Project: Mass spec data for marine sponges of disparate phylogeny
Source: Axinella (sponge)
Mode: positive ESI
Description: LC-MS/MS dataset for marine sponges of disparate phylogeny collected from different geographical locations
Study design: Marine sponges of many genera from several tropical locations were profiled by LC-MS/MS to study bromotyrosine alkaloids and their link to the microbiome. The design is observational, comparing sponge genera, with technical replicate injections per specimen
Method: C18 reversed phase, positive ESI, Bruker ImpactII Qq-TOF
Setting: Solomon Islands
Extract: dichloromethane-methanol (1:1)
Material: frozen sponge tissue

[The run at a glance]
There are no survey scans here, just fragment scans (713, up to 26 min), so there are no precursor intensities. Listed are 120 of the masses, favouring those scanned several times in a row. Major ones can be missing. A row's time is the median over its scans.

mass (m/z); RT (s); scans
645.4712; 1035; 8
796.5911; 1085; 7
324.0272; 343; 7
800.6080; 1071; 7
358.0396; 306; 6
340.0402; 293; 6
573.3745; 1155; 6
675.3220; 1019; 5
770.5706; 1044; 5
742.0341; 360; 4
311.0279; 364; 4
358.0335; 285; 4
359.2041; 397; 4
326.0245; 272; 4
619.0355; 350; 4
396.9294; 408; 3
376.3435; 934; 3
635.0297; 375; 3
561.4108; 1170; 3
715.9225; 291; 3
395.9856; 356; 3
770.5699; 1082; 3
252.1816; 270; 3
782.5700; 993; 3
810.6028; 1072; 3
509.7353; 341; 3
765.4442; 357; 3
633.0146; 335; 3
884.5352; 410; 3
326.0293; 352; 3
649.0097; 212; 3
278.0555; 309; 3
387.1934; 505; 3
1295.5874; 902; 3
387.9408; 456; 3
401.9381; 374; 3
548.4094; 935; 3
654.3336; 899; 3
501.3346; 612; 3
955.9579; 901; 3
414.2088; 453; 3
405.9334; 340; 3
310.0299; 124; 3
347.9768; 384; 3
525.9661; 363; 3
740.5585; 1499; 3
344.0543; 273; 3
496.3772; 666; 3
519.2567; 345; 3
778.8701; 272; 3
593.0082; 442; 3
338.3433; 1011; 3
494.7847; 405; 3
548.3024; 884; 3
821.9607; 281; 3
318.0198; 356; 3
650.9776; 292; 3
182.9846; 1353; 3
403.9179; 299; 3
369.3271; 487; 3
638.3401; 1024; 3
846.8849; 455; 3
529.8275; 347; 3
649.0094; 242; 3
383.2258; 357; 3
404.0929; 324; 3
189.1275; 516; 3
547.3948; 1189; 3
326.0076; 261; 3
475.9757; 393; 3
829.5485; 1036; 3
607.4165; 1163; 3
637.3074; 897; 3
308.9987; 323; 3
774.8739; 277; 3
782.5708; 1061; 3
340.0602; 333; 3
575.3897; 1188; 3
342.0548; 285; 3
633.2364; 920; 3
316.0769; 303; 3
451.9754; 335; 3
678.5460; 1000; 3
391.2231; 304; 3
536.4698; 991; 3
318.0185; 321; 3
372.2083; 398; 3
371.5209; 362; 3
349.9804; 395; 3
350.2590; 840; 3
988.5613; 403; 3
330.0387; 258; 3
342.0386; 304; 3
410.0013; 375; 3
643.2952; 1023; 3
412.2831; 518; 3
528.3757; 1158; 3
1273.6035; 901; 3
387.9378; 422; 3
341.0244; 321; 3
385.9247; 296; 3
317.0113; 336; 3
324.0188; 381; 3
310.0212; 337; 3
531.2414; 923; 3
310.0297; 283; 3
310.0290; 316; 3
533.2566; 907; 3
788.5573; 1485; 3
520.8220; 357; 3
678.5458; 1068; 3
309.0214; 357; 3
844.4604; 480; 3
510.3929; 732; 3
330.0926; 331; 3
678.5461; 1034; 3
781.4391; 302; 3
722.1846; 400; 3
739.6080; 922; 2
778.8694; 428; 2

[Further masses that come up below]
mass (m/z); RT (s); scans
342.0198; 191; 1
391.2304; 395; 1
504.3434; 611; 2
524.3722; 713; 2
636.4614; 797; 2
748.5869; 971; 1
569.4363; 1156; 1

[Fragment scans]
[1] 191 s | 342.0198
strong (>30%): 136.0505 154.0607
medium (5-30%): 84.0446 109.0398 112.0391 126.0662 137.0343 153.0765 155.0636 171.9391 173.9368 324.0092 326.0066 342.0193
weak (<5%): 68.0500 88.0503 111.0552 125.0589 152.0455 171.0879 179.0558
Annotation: [M+H]+ of C11H12BrN5O3; best candidate, uncertain: Mukanadin A, NC1=NC(=CC(O)CNC(=O)c2cc(Br)c[nH]2)C(=O)N1. Confidence 0.58.
Structure candidates for C11H12BrN5O3 [M+H]+, most likely first:
  Mukanadin A, NC1=NC(=CC(O)CNC(=O)c2cc(Br)c[nH]2)C(=O)N1 (0.58)
  something else (0.42)
Assigned peaks:
  m/z 68.0500 C4H6N+
  m/z 84.0446 C4H6NO+
  m/z 109.0398 C5H5N2O+
  m/z 111.0552 C5H7N2O+
  m/z 112.0391 C5H6NO2+
  m/z 126.0662 C5H8N3O+
  m/z 136.0505 C6H6N3O+
  m/z 137.0343 C6H5N2O2+
  m/z 152.0455 C6H6N3O2+
  m/z 153.0765 C6H9N4O+
  m/z 154.0607 C6H8N3O2+
  m/z 171.9391 C5H3BrNO+
  m/z 324.0092 C11H11BrN5O2+ (H2O lost)
  m/z 342.0193 precursor

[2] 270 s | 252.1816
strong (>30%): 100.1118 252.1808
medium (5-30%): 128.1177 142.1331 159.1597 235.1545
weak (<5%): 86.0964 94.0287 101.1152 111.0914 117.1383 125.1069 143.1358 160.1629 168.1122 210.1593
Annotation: Ion C12H22N5O+, likely [M+H]+ of C12H21N5O; structure open. Confidence 0.91.
Structure candidates for C12H21N5O [M+H]+, most likely first:
  CN(CCCCCN=C(N)N)C(=O)c1ccc[nH]1 (in silico) (0.09)
  CN(CCCCN(C)C(=O)c1ccc[nH]1)C(=N)N (in silico) (0.03)
  something else (0.88)
Assigned peaks:
  m/z 86.0964 C5H12N+
  m/z 94.0287 C5H4NO+
  m/z 100.1118 C6H14N+
  m/z 111.0914 C6H11N2+
  m/z 128.1177 C6H14N3+
  m/z 142.1331 C7H16N3+
  m/z 159.1597 C7H19N4+ (C5H3NO lost)
  m/z 235.1545 C12H19N4O+ (NH3 lost)
  m/z 252.1808 precursor

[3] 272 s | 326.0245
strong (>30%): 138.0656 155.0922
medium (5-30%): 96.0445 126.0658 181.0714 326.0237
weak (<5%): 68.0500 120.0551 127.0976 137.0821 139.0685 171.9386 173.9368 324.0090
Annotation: Ion C11H13BrN5O2+, likely [M+H]+ of C11H12BrN5O2; structure open. Confidence 0.98.
Structure candidates for C11H12BrN5O2 [M+H]+, most likely first:
  Nc1nc(O)c(C2CCNC(=O)c3[nH]c(Br)cc32)[nH]1 (0.28)
  N=C1NC(=O)C(=CCCNC(=O)c2cc(Br)c[nH]2)N1 (0.21)
  something else (0.51)
Assigned peaks:
  m/z 96.0445 C5H6NO+
  m/z 126.0658 C5H8N3O+
  m/z 138.0656 C6H8N3O+
  m/z 155.0922 C6H11N4O+
  m/z 181.0714 C7H9N4O2+
  m/z 326.0237 precursor

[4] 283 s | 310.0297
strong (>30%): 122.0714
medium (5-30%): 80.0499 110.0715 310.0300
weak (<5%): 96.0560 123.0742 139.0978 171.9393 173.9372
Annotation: Putatively N-[3-(2-amino-1H-imidazol-5-yl)prop-2-enyl]-4-bromo-1H-pyrrole-2-carboxamide (C11H12BrN5O, [M+H]+): O=C(NCC=Cc1c[nH]c(N)n1)c1cc(Br)c[nH]1.
Assigned peaks:
  m/z 80.0499 C5H6N+
  m/z 96.0560 C4H6N3+
  m/z 110.0715 C5H8N3+ from *C=Cc1c[nH]c(N)n1
  m/z 122.0714 C6H8N3+ from *CC=Cc1c[nH]c(N)n1
  m/z 139.0978 C6H11N4+ from *NCC=Cc1c[nH]c(N)n1
  m/z 171.9393 C5H3BrNO+ from *C(=O)c1cc(Br)c[nH]1
  m/z 310.0300 precursor

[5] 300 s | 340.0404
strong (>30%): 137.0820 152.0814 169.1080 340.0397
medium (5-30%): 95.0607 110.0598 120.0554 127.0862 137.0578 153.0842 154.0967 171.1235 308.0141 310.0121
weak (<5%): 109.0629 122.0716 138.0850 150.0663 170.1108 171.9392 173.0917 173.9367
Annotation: Ion C12H15BrN5O2+, likely [M+H]+ of C12H14BrN5O2; structure open. Confidence 0.97.
Assigned peaks:
  m/z 95.0607 C5H7N2+
  m/z 110.0598 C6H8NO+
  m/z 120.0554 C6H6N3+
  m/z 127.0862 C6H11N2O+
  m/z 137.0820 C6H9N4+
  m/z 152.0814 C7H10N3O+
  m/z 154.0967 C7H12N3O+
  m/z 169.1080 C7H13N4O+
  m/z 171.9392 C5H3BrNO+
  m/z 308.0141 C11H11BrN5O+ (CH4O lost)
  m/z 340.0397 precursor

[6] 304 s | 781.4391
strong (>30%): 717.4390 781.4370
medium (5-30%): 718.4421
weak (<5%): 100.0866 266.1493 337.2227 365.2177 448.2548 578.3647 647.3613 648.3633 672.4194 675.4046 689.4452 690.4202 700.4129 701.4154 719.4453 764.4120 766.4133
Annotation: Tentatively Hymenamide F, CC(C)CC1NC(=O)C(CC[S+](C)[O-])NC(=O)C(C(C)C)NC(=O)C(C)NC(=O)C2CCCN2C(=O)C2CCCN2C(=O)C(CCCNC(=N)N)NC1=O or a related isomer (C35H60N10O8S, [M+H]+). Confidence 0.52. Likely class: Carboxylic acids and derivatives.
Structure candidates for C35H60N10O8S [M+H]+, most likely first:
  Hymenamide F, CC(C)CC1NC(=O)C(CC[S+](C)[O-])NC(=O)C(C(C)C)NC(=O)C(C)NC(=O)C2CCCN2C(=O)C2CCCN2C(=O)C(CCCNC(=N)N)NC1=O (0.23)
  something else (0.77)

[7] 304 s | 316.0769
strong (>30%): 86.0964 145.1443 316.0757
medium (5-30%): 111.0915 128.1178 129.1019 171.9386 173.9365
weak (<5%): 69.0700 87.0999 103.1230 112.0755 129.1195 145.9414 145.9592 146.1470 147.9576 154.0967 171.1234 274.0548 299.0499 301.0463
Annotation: [M+H]+ of C11H18BrN5O; best candidate, uncertain: Laughine, N=C(N)NCCCCCNC(=O)c1cc(Br)c[nH]1. Confidence 0.54.
Structure candidates for C11H18BrN5O [M+H]+, most likely first:
  Laughine, N=C(N)NCCCCCNC(=O)c1cc(Br)c[nH]1 (0.54)
  something else (0.46)
Assigned peaks:
  m/z 86.0964 C5H12N+
  m/z 103.1230 C5H15N2+
  m/z 111.0915 C6H11N2+
  m/z 112.0755 C6H10NO+
  m/z 128.1178 C6H14N3+
  m/z 129.1019 C6H13N2O+
  m/z 145.1443 C6H17N4+
  m/z 145.9592 C4H5BrN+
  m/z 171.1234 C7H15N4O+
  m/z 171.9386 C5H3BrNO+
  m/z 299.0499 C11H16BrN4O+ (NH3 lost)
  m/z 316.0757 precursor

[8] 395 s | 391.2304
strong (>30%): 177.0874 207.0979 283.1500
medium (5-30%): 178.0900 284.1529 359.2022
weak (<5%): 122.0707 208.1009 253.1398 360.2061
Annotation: Hexa(methoxymethyl)melamine, C15H30N6O6, [M+H]+, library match (level 2). SMILES COCN(COC)c1nc(N(COC)COC)nc(N(COC)COC)n1.
Assigned peaks:
  m/z 253.1398 C9H21N2O6+
  m/z 359.2022 C14H27N6O5+ (CH4O lost)

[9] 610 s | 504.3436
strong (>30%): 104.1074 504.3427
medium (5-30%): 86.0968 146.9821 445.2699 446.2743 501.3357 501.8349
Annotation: Tentatively the lipid LPC O-16:0 (C24H52NO6P, [M+Na]+). Confidence 0.63.
Assigned peaks:
  m/z 86.0968 C5H12N+
  m/z 104.1074 C5H14NO+
  m/z 146.9821 C2H5NaO4P+
  m/z 445.2699 C21H43NaO6P+ (C3H9N lost)
  m/z 504.3427 precursor

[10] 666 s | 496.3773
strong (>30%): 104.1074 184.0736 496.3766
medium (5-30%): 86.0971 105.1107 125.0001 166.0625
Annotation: Likely the lipid LPC O-17:0 (C25H54NO6P, [M+H]+). Confidence 0.80.
Assigned peaks:
  m/z 86.0971 C5H12N+
  m/z 104.1074 C5H14NO+
  m/z 125.0001 C2H6O4P+
  m/z 166.0625 C5H13NO3P+
  m/z 184.0736 C5H15NO4P+
  m/z 496.3766 precursor

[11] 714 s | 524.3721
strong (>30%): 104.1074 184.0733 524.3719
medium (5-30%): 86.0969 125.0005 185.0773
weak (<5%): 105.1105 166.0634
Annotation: Level 3: LPC 18:0 | C26H54NO7P | [M+H]+.
Assigned peaks:
  m/z 86.0969 C5H12N+
  m/z 104.1074 C5H14NO+
  m/z 125.0005 C2H6O4P+
  m/z 184.0733 C5H15NO4P+
  m/z 524.3719 precursor

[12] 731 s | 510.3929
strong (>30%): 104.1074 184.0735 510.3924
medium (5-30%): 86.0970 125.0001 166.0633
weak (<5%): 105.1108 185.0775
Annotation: C26H56NO6P, seen as [M+H]+: LPC O-18:0.
Assigned peaks:
  m/z 86.0970 C5H12N+
  m/z 104.1074 C5H14NO+
  m/z 125.0001 C2H6O4P+
  m/z 166.0633 C5H13NO3P+
  m/z 184.0735 C5H15NO4P+
  m/z 510.3924 precursor

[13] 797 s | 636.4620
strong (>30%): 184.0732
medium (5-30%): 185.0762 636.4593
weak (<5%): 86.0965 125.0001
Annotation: Lipid PC 25:0 (C33H66NO8P, [M+H]+); chains and positions are not fixed. Confidence 0.97.
Assigned peaks:
  m/z 125.0001 C2H6O4P+
  m/z 184.0732 C5H15NO4P+
  m/z 636.4593 precursor

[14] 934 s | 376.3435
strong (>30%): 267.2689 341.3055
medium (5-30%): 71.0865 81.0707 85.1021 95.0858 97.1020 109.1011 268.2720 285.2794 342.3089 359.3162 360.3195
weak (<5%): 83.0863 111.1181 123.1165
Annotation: Likely the lipid MG 18:0 (C21H42O4, [M+NH4]+). Confidence 0.75.
Assigned peaks:
  m/z 71.0865 C5H11+
  m/z 81.0707 C6H9+
  m/z 83.0863 C6H11+
  m/z 85.1021 C6H13+
  m/z 95.0858 C7H11+
  m/z 97.1020 C7H13+
  m/z 109.1011 C8H13+
  m/z 267.2689 C18H35O+
  m/z 285.2794 C18H37O2+ (C3H9NO2 lost)
  m/z 341.3055 C21H41O3+ (H2O + NH3 lost)
  m/z 359.3162 C21H43O4+ (NH3 lost)

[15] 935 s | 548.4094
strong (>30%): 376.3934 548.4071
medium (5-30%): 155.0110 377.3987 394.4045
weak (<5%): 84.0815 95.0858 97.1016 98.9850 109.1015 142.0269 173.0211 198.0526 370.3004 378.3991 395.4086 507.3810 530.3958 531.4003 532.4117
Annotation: Likely the lipid LPE O-24:2 (C29H58NO6P, [M+H]+). Confidence 0.80.
Assigned peaks:
  m/z 84.0815 C5H10N+
  m/z 95.0858 C7H11+
  m/z 97.1016 C7H13+
  m/z 98.9850 H4O4P+
  m/z 142.0269 C2H9NO4P+
  m/z 155.0110 C3H8O5P+
  m/z 173.0211 C3H10O6P+
  m/z 198.0526 C5H13NO5P+
  m/z 376.3934 C26H50N+
  m/z 394.4045 C26H52NO+
  m/z 507.3810 C27H56O6P+ (C2H3N lost)
  m/z 530.3958 C29H57NO5P+ (H2O lost)
  m/z 548.4071 precursor

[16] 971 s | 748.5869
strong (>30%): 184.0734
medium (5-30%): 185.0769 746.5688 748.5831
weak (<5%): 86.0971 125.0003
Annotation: [M+H]+ of PC 33:0, C41H82NO8P (rule-based lipid annotation).
Assigned peaks:
  m/z 184.0734 C5H15NO4P+
  m/z 748.5831 precursor

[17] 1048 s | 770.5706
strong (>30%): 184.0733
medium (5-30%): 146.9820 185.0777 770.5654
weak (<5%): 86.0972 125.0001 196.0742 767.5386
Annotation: Ion C43H81NO8P+, likely [M+H]+ of C43H80NO8P; structure open. Confidence 0.96. Likely class: Glycerophospholipids.
Assigned peaks:
  m/z 86.0972 C5H12N+
  m/z 184.0733 C5H15NO4P+
  m/z 770.5654 precursor

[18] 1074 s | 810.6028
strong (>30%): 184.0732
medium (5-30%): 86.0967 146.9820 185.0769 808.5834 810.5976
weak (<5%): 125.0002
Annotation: Ion C46H85NO8P+, likely [M+H]+ of C46H84NO8P; structure open. Confidence 0.94. Likely class: Glycerophospholipids.
Assigned peaks:
  m/z 86.0967 C5H12N+
  m/z 184.0732 C5H15NO4P+
  m/z 810.5976 precursor

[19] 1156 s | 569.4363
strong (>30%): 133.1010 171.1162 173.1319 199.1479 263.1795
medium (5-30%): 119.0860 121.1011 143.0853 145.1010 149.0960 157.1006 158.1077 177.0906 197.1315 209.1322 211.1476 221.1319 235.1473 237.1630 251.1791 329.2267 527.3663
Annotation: Formula C40H56O2, ion [M+H]+. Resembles Zeaxanthin (CC(C=CC=C(C)C=CC1=C(C)CC(O)CC1(C)C)=CC=CC=C(C)C=CC=C(C)C=CC1=C(C)CC(O)CC1(C)C) but not peak for peak; possibly an isomer.
Assigned peaks:
  m/z 119.0860 C9H11+
  m/z 121.1011 C9H13+
  m/z 133.1010 C10H13+
  m/z 143.0853 C11H11+
  m/z 145.1010 C11H13+
  m/z 157.1006 C12H13+
  m/z 171.1162 C13H15+
  m/z 173.1319 C13H17+
  m/z 197.1315 C15H17+
  m/z 199.1479 C15H19+
  m/z 209.1322 C16H17+
  m/z 211.1476 C16H19+
  m/z 221.1319 C17H17+
  m/z 235.1473 C18H19+
  m/z 237.1630 C18H21+

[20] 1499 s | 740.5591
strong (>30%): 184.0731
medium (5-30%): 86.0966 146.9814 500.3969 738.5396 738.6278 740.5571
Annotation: Likely the lipid PC O-34:4 (C42H78NO7P, [M+H]+). Confidence 0.85.
Assigned peaks:
  m/z 86.0966 C5H12N+
  m/z 184.0731 C5H15NO4P+
  m/z 740.5571 precursor

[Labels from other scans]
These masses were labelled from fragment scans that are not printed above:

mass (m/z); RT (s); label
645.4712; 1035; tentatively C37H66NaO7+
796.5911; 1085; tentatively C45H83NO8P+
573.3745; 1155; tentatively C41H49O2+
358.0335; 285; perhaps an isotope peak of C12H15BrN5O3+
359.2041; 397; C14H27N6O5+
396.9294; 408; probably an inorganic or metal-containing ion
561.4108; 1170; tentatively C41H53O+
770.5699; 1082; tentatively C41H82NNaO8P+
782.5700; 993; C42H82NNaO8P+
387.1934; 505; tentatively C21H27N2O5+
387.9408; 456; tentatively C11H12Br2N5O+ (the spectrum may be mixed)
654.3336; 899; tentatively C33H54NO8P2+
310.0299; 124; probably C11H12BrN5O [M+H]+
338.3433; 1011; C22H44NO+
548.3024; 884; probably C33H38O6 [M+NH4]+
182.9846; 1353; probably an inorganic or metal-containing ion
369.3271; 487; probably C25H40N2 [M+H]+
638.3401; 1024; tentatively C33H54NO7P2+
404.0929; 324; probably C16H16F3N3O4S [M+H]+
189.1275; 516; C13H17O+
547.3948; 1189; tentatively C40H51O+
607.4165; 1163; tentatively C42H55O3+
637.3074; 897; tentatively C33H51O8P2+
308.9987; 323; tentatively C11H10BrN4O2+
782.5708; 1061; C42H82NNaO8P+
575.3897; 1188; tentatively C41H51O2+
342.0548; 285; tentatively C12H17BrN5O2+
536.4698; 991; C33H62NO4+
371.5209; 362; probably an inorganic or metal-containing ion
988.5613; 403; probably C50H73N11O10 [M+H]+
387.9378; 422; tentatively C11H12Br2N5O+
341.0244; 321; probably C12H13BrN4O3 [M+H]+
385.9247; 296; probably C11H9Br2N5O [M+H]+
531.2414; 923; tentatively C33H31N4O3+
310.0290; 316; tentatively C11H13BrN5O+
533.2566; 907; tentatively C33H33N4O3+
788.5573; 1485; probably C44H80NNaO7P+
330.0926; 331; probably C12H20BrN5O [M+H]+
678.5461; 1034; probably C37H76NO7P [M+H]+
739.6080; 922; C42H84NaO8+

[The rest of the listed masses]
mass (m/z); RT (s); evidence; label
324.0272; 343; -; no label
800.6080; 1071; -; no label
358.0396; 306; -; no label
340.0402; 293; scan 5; probably C12H14BrN5O2 [M+H]+
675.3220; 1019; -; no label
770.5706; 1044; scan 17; probably C43H80NO8P [M+H]+
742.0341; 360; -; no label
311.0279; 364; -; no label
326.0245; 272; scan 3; probably C11H12BrN5O2 [M+H]+
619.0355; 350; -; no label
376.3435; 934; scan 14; likely MG 18:0, C21H42O4 [M+NH4]+
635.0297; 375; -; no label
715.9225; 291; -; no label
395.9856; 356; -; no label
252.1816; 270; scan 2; probably C12H21N5O [M+H]+
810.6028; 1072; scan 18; probably C46H84NO8P [M+H]+
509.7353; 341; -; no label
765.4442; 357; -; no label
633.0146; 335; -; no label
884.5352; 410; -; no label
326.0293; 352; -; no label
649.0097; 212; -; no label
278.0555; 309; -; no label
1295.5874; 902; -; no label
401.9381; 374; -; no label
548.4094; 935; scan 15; likely LPE O-24:2, C29H58NO6P [M+H]+
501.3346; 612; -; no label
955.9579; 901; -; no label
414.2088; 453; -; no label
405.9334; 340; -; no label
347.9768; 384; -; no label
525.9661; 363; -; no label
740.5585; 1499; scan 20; likely PC O-34:4, C42H78NO7P [M+H]+
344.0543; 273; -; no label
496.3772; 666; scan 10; likely LPC O-17:0, C25H54NO6P [M+H]+
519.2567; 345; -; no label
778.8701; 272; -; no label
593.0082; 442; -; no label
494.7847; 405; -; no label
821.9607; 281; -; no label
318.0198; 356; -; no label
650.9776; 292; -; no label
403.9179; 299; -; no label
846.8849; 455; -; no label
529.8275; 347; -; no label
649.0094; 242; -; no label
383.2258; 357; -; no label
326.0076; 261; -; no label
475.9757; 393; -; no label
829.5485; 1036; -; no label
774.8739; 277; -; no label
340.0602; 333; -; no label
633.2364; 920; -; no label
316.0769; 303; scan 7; tentatively Laughine, C11H18BrN5O [M+H]+
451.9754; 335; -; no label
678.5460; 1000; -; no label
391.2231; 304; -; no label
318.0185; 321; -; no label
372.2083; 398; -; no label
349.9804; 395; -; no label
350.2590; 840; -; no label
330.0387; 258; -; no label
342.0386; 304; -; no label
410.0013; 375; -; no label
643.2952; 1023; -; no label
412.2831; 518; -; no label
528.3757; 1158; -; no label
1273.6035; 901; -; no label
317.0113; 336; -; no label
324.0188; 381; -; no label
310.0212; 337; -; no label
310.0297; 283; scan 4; putatively N-[3-(2-amino-1H-imidazol-5-yl)prop-2-enyl]-4-bromo-1H-pyrrole-2-carboxamide, C11H12BrN5O [M+H]+
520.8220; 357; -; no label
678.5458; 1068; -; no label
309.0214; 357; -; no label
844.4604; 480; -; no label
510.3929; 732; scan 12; putatively LPC O-18:0, C26H56NO6P [M+H]+
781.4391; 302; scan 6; tentatively Hymenamide F or an isomer, C35H60N10O8S [M+H]+
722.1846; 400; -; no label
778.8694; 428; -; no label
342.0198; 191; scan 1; tentatively Mukanadin A, C11H12BrN5O3 [M+H]+
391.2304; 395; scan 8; putatively Hexa(methoxymethyl)melamine, C15H30N6O6 [M+H]+, usually a lab contaminant
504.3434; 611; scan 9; tentatively LPC O-16:0, C24H52NO6P [M+Na]+
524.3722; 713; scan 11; LPC 18:0, C26H54NO7P [M+H]+
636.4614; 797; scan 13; PC 25:0, C33H66NO8P [M+H]+
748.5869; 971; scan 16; PC 33:0, C41H82NO8P [M+H]+
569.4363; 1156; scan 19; tentatively Zeaxanthin or an isomer, C40H56O2 [M+H]+

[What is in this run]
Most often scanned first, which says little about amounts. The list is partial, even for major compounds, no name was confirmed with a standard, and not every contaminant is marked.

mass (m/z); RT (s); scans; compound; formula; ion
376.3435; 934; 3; likely MG 18:0; C21H42O4; [M+NH4]+
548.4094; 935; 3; likely LPE O-24:2; C29H58NO6P; [M+H]+
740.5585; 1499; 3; likely PC O-34:4; C42H78NO7P; [M+H]+
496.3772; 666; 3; likely LPC O-17:0; C25H54NO6P; [M+H]+
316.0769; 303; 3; tentatively Laughine; C11H18BrN5O; [M+H]+
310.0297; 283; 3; putatively N-[3-(2-amino-1H-imidazol-5-yl)prop-2-enyl]-4-bromo-1H-pyrrole-2-carboxamide; C11H12BrN5O; [M+H]+
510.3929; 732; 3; putatively LPC O-18:0; C26H56NO6P; [M+H]+
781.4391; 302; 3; tentatively Hymenamide F or an isomer; C35H60N10O8S; [M+H]+
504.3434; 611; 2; tentatively LPC O-16:0; C24H52NO6P; [M+Na]+
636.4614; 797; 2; PC 25:0; C33H66NO8P; [M+H]+
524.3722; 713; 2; LPC 18:0; C26H54NO7P; [M+H]+
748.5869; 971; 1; PC 33:0; C41H82NO8P; [M+H]+
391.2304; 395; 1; putatively Hexa(methoxymethyl)melamine, usually a lab contaminant; C15H30N6O6; [M+H]+
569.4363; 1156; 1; tentatively Zeaxanthin or an isomer; C40H56O2; [M+H]+
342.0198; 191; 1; tentatively Mukanadin A; C11H12BrN5O3; [M+H]+